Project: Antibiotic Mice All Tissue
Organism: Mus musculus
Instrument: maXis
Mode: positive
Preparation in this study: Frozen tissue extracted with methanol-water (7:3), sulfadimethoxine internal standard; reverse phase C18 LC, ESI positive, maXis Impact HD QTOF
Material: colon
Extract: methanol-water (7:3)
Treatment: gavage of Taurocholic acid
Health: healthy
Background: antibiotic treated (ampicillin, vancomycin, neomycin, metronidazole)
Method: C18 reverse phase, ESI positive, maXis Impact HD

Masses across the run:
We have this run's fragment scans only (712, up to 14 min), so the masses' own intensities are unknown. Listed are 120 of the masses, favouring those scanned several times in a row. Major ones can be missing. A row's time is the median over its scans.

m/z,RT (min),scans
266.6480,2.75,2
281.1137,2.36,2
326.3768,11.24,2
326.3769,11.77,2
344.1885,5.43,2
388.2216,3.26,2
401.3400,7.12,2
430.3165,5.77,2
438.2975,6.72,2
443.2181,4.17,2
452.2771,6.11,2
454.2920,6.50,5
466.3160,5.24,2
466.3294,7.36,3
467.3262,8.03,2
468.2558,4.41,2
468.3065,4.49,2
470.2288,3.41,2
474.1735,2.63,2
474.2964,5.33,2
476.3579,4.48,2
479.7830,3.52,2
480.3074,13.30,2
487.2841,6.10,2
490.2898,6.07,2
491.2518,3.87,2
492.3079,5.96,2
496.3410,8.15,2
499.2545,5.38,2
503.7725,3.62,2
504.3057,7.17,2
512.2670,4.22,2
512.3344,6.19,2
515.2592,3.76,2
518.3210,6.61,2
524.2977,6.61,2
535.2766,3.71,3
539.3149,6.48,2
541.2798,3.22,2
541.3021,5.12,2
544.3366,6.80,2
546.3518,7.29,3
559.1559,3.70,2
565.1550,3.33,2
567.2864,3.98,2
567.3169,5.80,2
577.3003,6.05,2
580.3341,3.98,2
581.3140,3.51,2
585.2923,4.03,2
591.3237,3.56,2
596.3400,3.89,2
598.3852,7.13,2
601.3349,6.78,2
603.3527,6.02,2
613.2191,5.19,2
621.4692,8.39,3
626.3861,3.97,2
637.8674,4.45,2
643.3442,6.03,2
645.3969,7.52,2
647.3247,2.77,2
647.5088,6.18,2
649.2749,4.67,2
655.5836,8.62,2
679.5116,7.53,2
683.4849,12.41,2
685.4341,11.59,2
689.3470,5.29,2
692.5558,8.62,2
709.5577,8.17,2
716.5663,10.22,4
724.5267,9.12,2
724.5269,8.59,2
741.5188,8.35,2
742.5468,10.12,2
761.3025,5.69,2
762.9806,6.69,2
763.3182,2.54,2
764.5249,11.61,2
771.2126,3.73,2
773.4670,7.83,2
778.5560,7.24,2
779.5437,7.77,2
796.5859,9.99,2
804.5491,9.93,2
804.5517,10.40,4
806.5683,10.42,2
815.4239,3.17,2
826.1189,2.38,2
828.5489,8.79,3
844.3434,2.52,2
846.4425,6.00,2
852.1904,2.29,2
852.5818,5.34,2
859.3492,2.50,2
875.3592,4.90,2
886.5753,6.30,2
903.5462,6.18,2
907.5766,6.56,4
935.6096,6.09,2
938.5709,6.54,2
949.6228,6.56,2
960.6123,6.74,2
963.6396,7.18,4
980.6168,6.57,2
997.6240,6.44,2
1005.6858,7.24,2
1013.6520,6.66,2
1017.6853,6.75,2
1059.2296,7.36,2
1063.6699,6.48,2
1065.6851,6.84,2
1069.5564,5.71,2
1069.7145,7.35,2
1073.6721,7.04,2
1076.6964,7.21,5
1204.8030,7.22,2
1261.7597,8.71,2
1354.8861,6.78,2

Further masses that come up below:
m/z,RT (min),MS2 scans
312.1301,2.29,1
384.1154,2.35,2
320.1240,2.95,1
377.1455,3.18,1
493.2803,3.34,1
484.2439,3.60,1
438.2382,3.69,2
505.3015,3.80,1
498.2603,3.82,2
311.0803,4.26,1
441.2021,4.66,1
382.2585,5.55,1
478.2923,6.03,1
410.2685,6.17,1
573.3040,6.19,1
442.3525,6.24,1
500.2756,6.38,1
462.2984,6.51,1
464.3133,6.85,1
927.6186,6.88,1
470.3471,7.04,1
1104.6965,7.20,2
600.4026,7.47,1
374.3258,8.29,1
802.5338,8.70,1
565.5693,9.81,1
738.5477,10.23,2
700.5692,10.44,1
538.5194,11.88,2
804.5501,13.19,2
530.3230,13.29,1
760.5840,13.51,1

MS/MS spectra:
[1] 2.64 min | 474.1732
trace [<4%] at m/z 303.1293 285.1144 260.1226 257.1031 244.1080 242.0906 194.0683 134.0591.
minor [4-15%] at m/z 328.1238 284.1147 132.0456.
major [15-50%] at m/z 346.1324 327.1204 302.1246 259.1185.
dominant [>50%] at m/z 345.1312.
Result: Likely Folinic acid, Nc1nc(=O)c2c([nH]1)NCC(CNc1ccc(C(=O)NC(CCC(=O)O)C(=O)O)cc1)N2C=O (C20H23N7O7, [M+H]+).
Peak formulas, by exact mass:
- 345.1312 C15H17N6O4+ (C5H7NO3 lost)
- 327.1204 C15H15N6O3+ (piece *C(=O)c1ccc(NCC2CNc3[nH]c(N)nc(=O)c3N2C=O)cc1)
- 284.1147 C14H14N5O2+ (C6H10N2O5 lost)
Ranked candidates for C20H23N7O7 [M+H]+:
- Folinic acid, Nc1nc(=O)c2c([nH]1)NCC(CNc1ccc(C(=O)NC(CCC(=O)O)C(=O)O)cc1)N2C=O 0.75
- CN1C(=O)c2nc(N)nc(=O)n2CC1CNc1ccc(C(=O)NC(CCC(=O)O)C(=O)O)cc1 0.05
- 10-Formyltetrahydrofolate, Nc1nc2c(c(=O)[nH]1)NC(CN(C=O)c1ccc(C(=O)NC(CCC(=O)O)C(=O)O)cc1)CN2 0.03
- not listed 0.17

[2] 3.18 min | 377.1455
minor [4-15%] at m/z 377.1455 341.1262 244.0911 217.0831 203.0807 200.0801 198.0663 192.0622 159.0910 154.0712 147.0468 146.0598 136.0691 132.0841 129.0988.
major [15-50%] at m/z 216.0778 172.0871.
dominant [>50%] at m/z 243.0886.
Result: Tentatively Riboflavin, Cc1cc2nc3c(=O)[nH]c(=O)nc-3n(CC(O)C(O)C(O)CO)c2cc1C (C17H20N4O6, [M+H]+).
Peak formulas, by exact mass:
- 377.1455 precursor
- 216.0778 C13H12O3+•
- 203.0807 C11H11N2O2+ (C6H10N2O4 lost)
- 198.0663 C11H8N3O+ (C6H13NO5 lost)
- 192.0622 C5H10N3O5+ (C12H11NO lost)
- 172.0871 C10H10N3+
- 159.0910 C10H11N2+
- 154.0712 C4H12NO5+
- 146.0598 C9H8NO+
Ranked candidates for C17H20N4O6 [M+H]+:
- Riboflavin, Cc1cc2nc3c(=O)[nH]c(=O)nc-3n(CC(O)C(O)C(O)CO)c2cc1C 0.58
- Cc1ccc2c(nc3c(=O)[nH]c(=O)nc-3n2CC(O)C(O)C(O)CO)c1C 0.07
- not listed 0.35

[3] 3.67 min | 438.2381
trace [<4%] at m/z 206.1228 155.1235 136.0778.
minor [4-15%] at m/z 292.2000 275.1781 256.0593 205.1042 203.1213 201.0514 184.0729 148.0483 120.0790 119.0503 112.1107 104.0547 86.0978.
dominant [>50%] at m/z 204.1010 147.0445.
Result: Likely Dicoumaroyl Spermidine, O=C(C=Cc1ccc(O)cc1)NCCCCNCCCNC(=O)C=Cc1ccc(O)cc1 (C25H31N3O4, [M+H]+).
Peak formulas, by exact mass:
- 275.1781 C21H23+ (C4H9N3O4 lost)
- 256.0593 C14H10NO4+ (C11H22N2 lost)
- 204.1010 C12H14NO2+ (piece *CCCNC(=O)C=Cc1ccc(O)cc1)
- 147.0445 C9H7O2+ coumaroyl acylium
Ranked candidates for C25H31N3O4 [M+H]+:
- Dicoumaroyl Spermidine, O=C(C=Cc1ccc(O)cc1)NCCCCNCCCNC(=O)C=Cc1ccc(O)cc1 0.75
- O=C1CC(c2ccc(O)cc2)NCCCN(C(=O)C=Cc2ccc(O)cc2)CCCCN1 0.07
- not listed 0.18

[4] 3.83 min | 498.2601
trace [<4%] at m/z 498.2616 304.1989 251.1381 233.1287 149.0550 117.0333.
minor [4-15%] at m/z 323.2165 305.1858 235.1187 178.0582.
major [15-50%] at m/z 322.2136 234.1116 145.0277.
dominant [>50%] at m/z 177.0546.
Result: Di-feruloyl-spermidine, C27H35N3O6, [M+H]+, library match (level 2). SMILES COc1cc(C=CC(=O)NCCCCNCCCNC(=O)C=Cc2ccc(O)c(OC)c2)ccc1O.
Peak formulas, by exact mass:
- 498.2616 precursor
- 305.1858 C17H25N2O3+ (C10H11NO3 lost)
- 234.1116 C13H16NO3+ (piece *CCCNC(=O)C=Cc1ccc(O)c(OC)c1)
- 177.0546 C10H9O3+ feruloyl acylium
- 145.0277 C9H5O2+

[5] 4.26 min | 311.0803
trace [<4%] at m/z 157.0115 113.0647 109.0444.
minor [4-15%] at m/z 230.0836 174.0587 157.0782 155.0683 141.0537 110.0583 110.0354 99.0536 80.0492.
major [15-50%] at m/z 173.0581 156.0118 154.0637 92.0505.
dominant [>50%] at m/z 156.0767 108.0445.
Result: Formula C12H14N4O4S, ion [M+H]+. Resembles Sulfadimethoxine (O(C)c1cc(NS(=O)(=O)c2ccc(N)cc2)nc(OC)n1) but not peak for peak; possibly an isomer. Ambiguous: Sulfadoxine (COc1ncnc(NS(=O)(=O)c2ccc(N)cc2)c1OC) fits too.
Peak formulas, by exact mass:
- 173.0581 C9H7N3O+•
- 156.0767 C6H10N3O2+ (C6H5NO2S lost)
- 156.0118 C6H6NO2S+ (C6H9N3O2 lost)
- 141.0537 C7H9O3+ (C5H6N4OS lost)
- 108.0445 C6H6NO+
- 80.0492 C5H6N+

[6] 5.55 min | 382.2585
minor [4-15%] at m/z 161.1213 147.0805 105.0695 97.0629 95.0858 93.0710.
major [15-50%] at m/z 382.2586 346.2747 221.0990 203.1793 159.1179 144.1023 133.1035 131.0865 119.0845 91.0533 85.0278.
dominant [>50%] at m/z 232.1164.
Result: Lipid: CAR 14:3;O (C21H35NO5, [M+H]+).
Peak formulas, by exact mass:
- 382.2586 precursor
- 203.1793 C15H23+ (C6H13NO5 lost)
- 147.0805 C10H11O+
- 144.1023 C7H14NO2+
- 119.0845 C9H11+
- 105.0695 C8H9+
- 95.0858 C7H11+
- 91.0533 C7H7+
- 85.0278 C4H5O2+

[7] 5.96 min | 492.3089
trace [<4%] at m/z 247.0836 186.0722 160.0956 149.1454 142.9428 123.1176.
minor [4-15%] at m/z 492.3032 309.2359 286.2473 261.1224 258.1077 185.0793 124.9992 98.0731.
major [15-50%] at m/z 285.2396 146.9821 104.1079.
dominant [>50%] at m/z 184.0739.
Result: A weak lead: LPC 16:2, C24H46NO7P, [M+H]+. This scan alone may not settle the call.
Peak formulas, by exact mass:
- 492.3032 precursor
- 184.0739 C5H15NO4P+
- 124.9992 C2H6O4P+

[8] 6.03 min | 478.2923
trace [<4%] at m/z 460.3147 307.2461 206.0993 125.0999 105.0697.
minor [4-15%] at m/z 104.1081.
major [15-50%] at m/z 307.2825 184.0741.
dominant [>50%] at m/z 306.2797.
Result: Tentatively GP-NAE 18:2, CCCCCC=CCC=CCCCCCCCC(=O)NCCOP(=O)(O)OCC(O)CO or a related isomer (C23H44NO7P, [M+H]+).
Peak formulas, by exact mass:
- 306.2797 C20H36NO+ (C3H9O6P lost)
- 184.0741 C5H15NO4P+

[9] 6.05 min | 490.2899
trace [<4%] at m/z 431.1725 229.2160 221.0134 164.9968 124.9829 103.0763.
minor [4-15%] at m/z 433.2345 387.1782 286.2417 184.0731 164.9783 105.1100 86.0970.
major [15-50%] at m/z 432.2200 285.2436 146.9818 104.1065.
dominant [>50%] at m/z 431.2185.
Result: Level 3: C22H46NO7P | [M+Na]+ | LPC 14:0 or isomer.
Peak formulas, by exact mass:
- 431.2185 C19H37NaO7P+ (C3H9N lost)
- 285.2436 C17H33O3+
- 146.9818 C2H5NaO4P+
- 104.1065 C5H14NO+
- 86.0970 C5H12N+

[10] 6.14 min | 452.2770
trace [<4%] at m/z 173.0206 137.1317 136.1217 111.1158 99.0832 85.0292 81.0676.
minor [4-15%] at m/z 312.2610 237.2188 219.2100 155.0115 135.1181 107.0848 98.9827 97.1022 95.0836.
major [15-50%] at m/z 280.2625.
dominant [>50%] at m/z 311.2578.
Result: lysophosphatidylethanolamine; LPE 16:1; C21H42NO7P; [M+H]+. Double-bond position and branching are not determined.
Peak formulas, by exact mass:
- 311.2578 C19H35O3+ (C2H8NO4P lost)
- 280.2625 C18H34NO+ (C3H9O6P lost)
- 219.2100 C16H27+
- 107.0848 C8H11+

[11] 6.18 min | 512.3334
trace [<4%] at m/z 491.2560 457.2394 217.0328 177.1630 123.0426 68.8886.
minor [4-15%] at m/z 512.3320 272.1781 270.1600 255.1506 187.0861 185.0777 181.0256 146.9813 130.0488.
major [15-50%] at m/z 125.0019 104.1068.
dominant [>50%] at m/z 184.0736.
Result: A weak lead: LPC 16:0;O, C24H50NO8P, [M+H]+.
Peak formulas, by exact mass:
- 512.3320 precursor
- 184.0736 C5H15NO4P+
- 181.0256 C5H10O5P+
- 130.0488 C5H8NO3+
- 104.1068 C5H14NO+

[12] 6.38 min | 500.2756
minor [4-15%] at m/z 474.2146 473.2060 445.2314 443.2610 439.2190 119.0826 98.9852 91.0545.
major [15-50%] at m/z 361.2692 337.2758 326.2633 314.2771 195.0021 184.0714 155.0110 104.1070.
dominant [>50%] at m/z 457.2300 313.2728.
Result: A weak lead: LPE 18:2, C23H44NO7P, [M+Na]+. This ion alone may not settle the call.
Peak formulas, by exact mass:
- 445.2314 C20H39NaO7P+ (C3H5N lost)
- 313.2728 C19H37O3+ (C4H7NNaO4P lost)
- 195.0021 C3H9NaO6P+
- 104.1070 C5H14NO+
- 91.0545 C7H7+

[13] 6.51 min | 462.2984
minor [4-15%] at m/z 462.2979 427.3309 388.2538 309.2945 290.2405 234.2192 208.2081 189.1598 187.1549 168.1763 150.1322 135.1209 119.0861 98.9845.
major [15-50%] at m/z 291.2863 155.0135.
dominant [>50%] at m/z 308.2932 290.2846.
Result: Likely the lipid LPE O-18:3 (C23H44NO6P, [M+H]+). This scan alone may not settle the call.
Peak formulas, by exact mass:
- 462.2979 precursor
- 308.2932 C20H38NO+ (C3H7O5P lost)
- 290.2846 C20H36N+ (C3H9O6P lost)
- 119.0861 C9H11+
- 98.9845 H4O4P+

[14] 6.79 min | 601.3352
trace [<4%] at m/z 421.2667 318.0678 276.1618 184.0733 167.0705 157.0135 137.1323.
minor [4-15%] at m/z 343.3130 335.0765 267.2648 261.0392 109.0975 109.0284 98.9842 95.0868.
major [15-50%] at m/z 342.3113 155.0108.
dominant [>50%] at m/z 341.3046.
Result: Likely the lipid LPI 18:0 (C27H53O12P, [M+H]+).
Peak formulas, by exact mass:
- 341.3046 C21H41O3+
- 261.0392 C13H9O6+
- 155.0108 C3H8O5P+
- 109.0284 C6H5O2+
- 98.9842 H4O4P+

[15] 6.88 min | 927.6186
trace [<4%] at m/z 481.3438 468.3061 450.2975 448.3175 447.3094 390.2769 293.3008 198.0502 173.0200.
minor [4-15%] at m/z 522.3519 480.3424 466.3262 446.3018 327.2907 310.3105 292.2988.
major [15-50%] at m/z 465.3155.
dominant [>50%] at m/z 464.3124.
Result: A weak lead: LPE O-18:2, C23H46NO6P, [2M+H]+. This ion alone may not settle the call.
Peak formulas, by exact mass:
- 480.3424 C24H51NO6P+
- 464.3124 C23H47NO6P+
- 446.3018 C23H45NO5P+
- 310.3105 C20H40NO+
- 292.2988 C20H38N+

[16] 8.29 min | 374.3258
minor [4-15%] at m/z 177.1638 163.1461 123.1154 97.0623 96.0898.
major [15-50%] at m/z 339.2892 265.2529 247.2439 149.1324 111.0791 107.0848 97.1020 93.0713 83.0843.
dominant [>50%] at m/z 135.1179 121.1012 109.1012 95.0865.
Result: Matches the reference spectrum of MG 18:1: C21H40O4, ion [M+NH4]+.
Peak formulas, by exact mass:
- 339.2892 C21H39O3+ (H2O + NH3 lost)
- 265.2529 C18H33O+
- 177.1638 C13H21+
- 149.1324 C11H17+
- 121.1012 C9H13+
- 109.1012 C8H13+
- 107.0848 C8H11+
- 97.1020 C7H13+
- 95.0865 C7H11+

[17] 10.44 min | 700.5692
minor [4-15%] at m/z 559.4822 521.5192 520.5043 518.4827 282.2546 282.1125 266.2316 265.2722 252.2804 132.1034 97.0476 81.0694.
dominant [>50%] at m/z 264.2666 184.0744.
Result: HexCer 18:1;O2/16:0, C40H77NO8, [M+H]+; hexosylceramide by its class-specific fragments.
Peak formulas, by exact mass:
- 81.0694 C6H9+

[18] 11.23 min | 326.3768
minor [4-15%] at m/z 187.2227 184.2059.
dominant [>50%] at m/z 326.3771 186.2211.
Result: Didecyl-dimethylammonium, CCCCCCCCCC[N+](C)(C)CCCCCCCCCC or a close isomer (C22H48N, [M]+).
Peak formulas, by exact mass:
- 326.3771 precursor
- 186.2211 C12H28N+ (C10H20 lost)
- 184.2059 C12H26N+ (C10H22 lost)

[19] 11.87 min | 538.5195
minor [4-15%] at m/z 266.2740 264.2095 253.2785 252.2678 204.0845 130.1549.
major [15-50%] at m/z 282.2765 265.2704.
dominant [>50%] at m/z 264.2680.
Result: Lipid Cer 18:1;O2/16:0 (C34H67NO3, [M+H]+), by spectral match. Double-bond positions are not determined.
Peak formulas, by exact mass:
- 264.2680 C18H34N+
- 252.2678 C17H34N+

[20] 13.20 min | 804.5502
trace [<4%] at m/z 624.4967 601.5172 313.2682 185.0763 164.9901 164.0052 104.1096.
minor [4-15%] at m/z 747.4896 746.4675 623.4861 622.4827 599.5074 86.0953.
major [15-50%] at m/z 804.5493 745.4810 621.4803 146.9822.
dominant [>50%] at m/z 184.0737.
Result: Lipid PC 38:7 (C46H78NO8P, [M+H]+); chains and positions are not fixed.
Peak formulas, by exact mass:
- 804.5493 precursor
- 745.4810 C43H70O8P+ (C3H9N lost)
- 184.0737 C5H15NO4P+

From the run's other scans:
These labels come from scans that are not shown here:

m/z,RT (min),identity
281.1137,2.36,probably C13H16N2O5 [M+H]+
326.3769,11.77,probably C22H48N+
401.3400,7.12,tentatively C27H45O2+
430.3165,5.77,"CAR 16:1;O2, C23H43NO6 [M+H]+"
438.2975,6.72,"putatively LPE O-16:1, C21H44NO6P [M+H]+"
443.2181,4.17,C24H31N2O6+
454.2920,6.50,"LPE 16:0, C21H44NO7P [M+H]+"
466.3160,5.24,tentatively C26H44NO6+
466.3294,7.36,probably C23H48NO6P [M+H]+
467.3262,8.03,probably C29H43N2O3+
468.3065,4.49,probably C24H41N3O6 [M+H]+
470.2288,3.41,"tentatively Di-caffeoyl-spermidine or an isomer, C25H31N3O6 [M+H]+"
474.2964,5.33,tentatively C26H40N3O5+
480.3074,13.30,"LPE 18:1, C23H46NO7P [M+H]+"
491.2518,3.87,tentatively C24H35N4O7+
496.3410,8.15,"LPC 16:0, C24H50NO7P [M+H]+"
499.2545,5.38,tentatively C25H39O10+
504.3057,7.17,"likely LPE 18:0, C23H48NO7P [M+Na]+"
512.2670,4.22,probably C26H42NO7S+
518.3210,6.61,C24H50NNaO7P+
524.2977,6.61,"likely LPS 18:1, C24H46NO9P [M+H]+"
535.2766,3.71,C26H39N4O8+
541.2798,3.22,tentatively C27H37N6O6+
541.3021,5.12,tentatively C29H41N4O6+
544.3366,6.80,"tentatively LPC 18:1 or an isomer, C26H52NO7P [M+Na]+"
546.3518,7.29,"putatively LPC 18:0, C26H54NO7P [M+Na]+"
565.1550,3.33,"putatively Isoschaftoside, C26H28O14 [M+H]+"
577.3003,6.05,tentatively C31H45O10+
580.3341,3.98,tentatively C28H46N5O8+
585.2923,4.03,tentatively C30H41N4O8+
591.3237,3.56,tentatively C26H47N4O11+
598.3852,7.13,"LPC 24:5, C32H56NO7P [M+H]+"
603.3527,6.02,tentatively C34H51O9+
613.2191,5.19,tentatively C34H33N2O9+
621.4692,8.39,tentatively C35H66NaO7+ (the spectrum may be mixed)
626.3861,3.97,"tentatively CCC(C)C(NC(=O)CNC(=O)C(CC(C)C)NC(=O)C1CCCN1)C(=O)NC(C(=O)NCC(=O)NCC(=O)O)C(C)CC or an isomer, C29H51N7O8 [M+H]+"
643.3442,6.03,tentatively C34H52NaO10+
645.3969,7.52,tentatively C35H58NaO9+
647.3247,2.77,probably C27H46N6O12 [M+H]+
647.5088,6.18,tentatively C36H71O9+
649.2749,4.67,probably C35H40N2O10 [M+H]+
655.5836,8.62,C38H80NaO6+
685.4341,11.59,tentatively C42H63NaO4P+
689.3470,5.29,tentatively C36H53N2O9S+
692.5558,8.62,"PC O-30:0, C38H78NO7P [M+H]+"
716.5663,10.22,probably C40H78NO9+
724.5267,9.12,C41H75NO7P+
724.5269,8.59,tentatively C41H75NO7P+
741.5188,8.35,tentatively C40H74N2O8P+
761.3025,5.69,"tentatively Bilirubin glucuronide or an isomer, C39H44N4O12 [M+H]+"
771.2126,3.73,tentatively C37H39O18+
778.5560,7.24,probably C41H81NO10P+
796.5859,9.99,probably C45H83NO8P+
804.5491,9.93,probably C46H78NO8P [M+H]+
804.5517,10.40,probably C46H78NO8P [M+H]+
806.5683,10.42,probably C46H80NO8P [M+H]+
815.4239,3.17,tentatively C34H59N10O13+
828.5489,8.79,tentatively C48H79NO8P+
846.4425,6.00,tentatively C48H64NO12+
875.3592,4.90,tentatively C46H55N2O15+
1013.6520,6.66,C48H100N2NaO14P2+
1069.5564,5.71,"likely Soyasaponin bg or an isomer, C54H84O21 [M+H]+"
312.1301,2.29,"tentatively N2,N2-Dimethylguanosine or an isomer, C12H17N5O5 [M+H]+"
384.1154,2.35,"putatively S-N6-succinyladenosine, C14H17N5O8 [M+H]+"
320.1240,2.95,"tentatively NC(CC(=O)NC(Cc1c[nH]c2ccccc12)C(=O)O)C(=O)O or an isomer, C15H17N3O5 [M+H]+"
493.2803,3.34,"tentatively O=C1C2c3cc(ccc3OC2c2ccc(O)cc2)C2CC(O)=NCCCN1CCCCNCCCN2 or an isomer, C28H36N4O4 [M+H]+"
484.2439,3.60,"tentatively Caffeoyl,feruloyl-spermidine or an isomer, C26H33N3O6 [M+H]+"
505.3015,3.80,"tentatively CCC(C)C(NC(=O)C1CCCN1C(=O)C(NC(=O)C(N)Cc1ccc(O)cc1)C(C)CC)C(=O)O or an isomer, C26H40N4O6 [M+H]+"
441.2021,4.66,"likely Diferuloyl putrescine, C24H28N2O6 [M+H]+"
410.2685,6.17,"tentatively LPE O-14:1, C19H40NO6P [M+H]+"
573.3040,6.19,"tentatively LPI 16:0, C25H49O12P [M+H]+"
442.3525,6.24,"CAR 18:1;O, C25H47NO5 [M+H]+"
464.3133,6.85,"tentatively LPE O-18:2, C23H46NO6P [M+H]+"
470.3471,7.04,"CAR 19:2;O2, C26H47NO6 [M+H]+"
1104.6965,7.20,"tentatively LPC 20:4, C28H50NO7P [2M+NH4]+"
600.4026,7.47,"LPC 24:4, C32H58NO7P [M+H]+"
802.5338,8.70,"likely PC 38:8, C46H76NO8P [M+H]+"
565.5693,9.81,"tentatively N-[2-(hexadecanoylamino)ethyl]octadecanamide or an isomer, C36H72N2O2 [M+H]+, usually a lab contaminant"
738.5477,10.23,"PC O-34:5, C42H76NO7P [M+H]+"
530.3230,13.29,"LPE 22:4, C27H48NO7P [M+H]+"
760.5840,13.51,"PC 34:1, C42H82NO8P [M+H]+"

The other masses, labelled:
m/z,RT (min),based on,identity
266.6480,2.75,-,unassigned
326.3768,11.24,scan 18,"Didecyl-dimethylammonium or an isomer, C22H48N [M]+, usually a lab contaminant"
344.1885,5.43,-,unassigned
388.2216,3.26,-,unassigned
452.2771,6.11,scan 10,"LPE 16:1, C21H42NO7P [M+H]+"
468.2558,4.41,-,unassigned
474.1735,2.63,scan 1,"likely Folinic acid, C20H23N7O7 [M+H]+"
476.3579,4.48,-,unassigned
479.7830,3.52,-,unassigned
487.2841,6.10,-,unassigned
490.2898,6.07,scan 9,"tentatively LPC 14:0 or an isomer, C22H46NO7P [M+Na]+"
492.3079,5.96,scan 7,"tentatively LPC 16:2, C24H46NO7P [M+H]+"
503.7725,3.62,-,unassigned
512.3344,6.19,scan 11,"tentatively LPC 16:0;O, C24H50NO8P [M+H]+"
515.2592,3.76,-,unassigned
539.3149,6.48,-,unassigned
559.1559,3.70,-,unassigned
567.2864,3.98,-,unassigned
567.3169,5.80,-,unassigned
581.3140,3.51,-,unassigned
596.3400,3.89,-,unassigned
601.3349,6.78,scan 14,"likely LPI 18:0, C27H53O12P [M+H]+"
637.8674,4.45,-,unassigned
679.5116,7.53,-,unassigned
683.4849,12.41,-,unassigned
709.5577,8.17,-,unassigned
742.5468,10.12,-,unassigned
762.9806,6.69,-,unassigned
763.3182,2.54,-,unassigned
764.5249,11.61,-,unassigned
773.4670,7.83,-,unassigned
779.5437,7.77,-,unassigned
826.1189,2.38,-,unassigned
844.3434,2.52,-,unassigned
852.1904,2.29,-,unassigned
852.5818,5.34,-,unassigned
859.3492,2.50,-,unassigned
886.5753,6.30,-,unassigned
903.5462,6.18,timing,probably [2M+H]+ of the molecule that gives 452.2771 (LPE 16:1)
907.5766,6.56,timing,probably [2M+H]+ of the molecule that gives 454.2920 (LPE 16:0)
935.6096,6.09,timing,probably [2M+H]+ of the molecule that gives 490.2898 (tentatively LPC 14:0 or an isomer)
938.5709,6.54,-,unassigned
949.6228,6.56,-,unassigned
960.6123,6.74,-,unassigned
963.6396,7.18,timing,probably [2M+H]+ of the molecule that gives 504.3057 (likely LPE 18:0)
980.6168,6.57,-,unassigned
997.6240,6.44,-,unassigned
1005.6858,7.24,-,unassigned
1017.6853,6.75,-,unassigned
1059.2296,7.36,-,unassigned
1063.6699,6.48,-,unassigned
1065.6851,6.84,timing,probably [2M+Na]+ of the molecule that gives 544.3366 (tentatively LPC 18:1 or an isomer)
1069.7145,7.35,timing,probably [2M+Na]+ of the molecule that gives 546.3518 (putatively LPC 18:0)
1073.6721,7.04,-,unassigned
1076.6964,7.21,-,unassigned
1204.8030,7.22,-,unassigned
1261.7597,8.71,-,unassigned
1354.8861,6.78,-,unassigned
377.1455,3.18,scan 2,"tentatively Riboflavin, C17H20N4O6 [M+H]+"
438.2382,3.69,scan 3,"likely Dicoumaroyl Spermidine, C25H31N3O4 [M+H]+"
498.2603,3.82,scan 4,"putatively Di-feruloyl-spermidine, C27H35N3O6 [M+H]+"
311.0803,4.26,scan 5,"tentatively Sulfadimethoxine or an isomer, C12H14N4O4S [M+H]+, often an added standard"
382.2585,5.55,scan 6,"CAR 14:3;O, C21H35NO5 [M+H]+"
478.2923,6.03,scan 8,"tentatively GP-NAE 18:2 or an isomer, C23H44NO7P [M+H]+"
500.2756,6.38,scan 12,"tentatively LPE 18:2, C23H44NO7P [M+Na]+"
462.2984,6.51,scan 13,"likely LPE O-18:3, C23H44NO6P [M+H]+"
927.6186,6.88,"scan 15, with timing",probably [2M+H]+ of the molecule that gives 464.3133 (tentatively LPE O-18:2)
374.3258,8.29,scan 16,"putatively MG 18:1, C21H40O4 [M+NH4]+"
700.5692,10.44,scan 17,"HexCer 18:1;O2/16:0, C40H77NO8 [M+H]+"
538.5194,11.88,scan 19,"putatively Cer 18:1;O2/16:0, C34H67NO3 [M+H]+"
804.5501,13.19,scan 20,"PC 38:7, C46H78NO8P [M+H]+"

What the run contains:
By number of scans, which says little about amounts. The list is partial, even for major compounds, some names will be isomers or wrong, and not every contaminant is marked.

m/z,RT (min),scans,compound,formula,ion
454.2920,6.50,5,LPE 16:0,C21H44NO7P,[M+H]+
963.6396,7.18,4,likely LPE 18:0,C23H48NO7P,probably [2M+H]+
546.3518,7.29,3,putatively LPC 18:0,C26H54NO7P,[M+Na]+
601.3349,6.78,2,likely LPI 18:0,C27H53O12P,[M+H]+
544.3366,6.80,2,tentatively LPC 18:1 or an isomer,C26H52NO7P,[M+Na]+
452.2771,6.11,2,LPE 16:1,C21H42NO7P,[M+H]+
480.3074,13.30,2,LPE 18:1,C23H46NO7P,[M+H]+
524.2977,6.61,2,likely LPS 18:1,C24H46NO9P,[M+H]+
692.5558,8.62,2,PC O-30:0,C38H78NO7P,[M+H]+
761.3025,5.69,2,tentatively Bilirubin glucuronide or an isomer,C39H44N4O12,[M+H]+
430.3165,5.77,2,CAR 16:1;O2,C23H43NO6,[M+H]+
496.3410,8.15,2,LPC 16:0,C24H50NO7P,[M+H]+
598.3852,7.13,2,LPC 24:5,C32H56NO7P,[M+H]+
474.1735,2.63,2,likely Folinic acid,C20H23N7O7,[M+H]+
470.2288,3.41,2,tentatively Di-caffeoyl-spermidine or an isomer,C25H31N3O6,[M+H]+
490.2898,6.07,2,tentatively LPC 14:0 or an isomer,C22H46NO7P,[M+Na]+
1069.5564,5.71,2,likely Soyasaponin bg or an isomer,C54H84O21,[M+H]+
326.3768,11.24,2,"Didecyl-dimethylammonium or an isomer, usually a lab contaminant",C22H48N,[M]+
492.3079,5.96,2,tentatively LPC 16:2,C24H46NO7P,[M+H]+
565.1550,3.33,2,putatively Isoschaftoside,C26H28O14,[M+H]+
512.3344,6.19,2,tentatively LPC 16:0;O,C24H50NO8P,[M+H]+
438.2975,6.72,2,putatively LPE O-16:1,C21H44NO6P,[M+H]+
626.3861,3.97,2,tentatively CCC(C)C(NC(=O)CNC(=O)C(CC(C)C)NC(=O)C1CCCN1)C(=O)NC(C(=O)NCC(=O)NCC(=O)O)C(C)CC or an isomer,C29H51N7O8,[M+H]+
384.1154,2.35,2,putatively S-N6-succinyladenosine,C14H17N5O8,[M+H]+
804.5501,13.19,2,PC 38:7,C46H78NO8P,[M+H]+
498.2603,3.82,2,putatively Di-feruloyl-spermidine,C27H35N3O6,[M+H]+
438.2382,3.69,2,likely Dicoumaroyl Spermidine,C25H31N3O4,[M+H]+
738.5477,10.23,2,PC O-34:5,C42H76NO7P,[M+H]+
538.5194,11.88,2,putatively Cer 18:1;O2/16:0,C34H67NO3,[M+H]+
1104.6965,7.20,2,tentatively LPC 20:4,C28H50NO7P,[2M+NH4]+
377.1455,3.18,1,tentatively Riboflavin,C17H20N4O6,[M+H]+
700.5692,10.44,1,HexCer 18:1;O2/16:0,C40H77NO8,[M+H]+
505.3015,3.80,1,tentatively CCC(C)C(NC(=O)C1CCCN1C(=O)C(NC(=O)C(N)Cc1ccc(O)cc1)C(C)CC)C(=O)O or an isomer,C26H40N4O6,[M+H]+
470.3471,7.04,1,CAR 19:2;O2,C26H47NO6,[M+H]+
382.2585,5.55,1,CAR 14:3;O,C21H35NO5,[M+H]+
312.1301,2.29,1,"tentatively N2,N2-Dimethylguanosine or an isomer",C12H17N5O5,[M+H]+
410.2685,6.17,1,tentatively LPE O-14:1,C19H40NO6P,[M+H]+
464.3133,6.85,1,tentatively LPE O-18:2,C23H46NO6P,[M+H]+
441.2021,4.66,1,likely Diferuloyl putrescine,C24H28N2O6,[M+H]+
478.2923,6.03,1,tentatively GP-NAE 18:2 or an isomer,C23H44NO7P,[M+H]+
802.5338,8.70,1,likely PC 38:8,C46H76NO8P,[M+H]+
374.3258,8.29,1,putatively MG 18:1,C21H40O4,[M+NH4]+
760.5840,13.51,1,PC 34:1,C42H82NO8P,[M+H]+
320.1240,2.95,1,tentatively NC(CC(=O)NC(Cc1c[nH]c2ccccc12)C(=O)O)C(=O)O or an isomer,C15H17N3O5,[M+H]+
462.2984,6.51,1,likely LPE O-18:3,C23H44NO6P,[M+H]+
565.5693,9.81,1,"tentatively N-[2-(hexadecanoylamino)ethyl]octadecanamide or an isomer, usually a lab contaminant",C36H72N2O2,[M+H]+
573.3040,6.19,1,tentatively LPI 16:0,C25H49O12P,[M+H]+
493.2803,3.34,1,tentatively O=C1C2c3cc(ccc3OC2c2ccc(O)cc2)C2CC(O)=NCCCN1CCCCNCCCN2 or an isomer,C28H36N4O4,[M+H]+
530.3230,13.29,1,LPE 22:4,C27H48NO7P,[M+H]+
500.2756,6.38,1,tentatively LPE 18:2,C23H44NO7P,[M+Na]+
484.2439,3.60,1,"tentatively Caffeoyl,feruloyl-spermidine or an isomer",C26H33N3O6,[M+H]+
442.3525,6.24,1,CAR 18:1;O,C25H47NO5,[M+H]+
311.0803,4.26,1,"tentatively Sulfadimethoxine or an isomer, often an added standard",C12H14N4O4S,[M+H]+
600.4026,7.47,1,LPC 24:4,C32H58NO7P,[M+H]+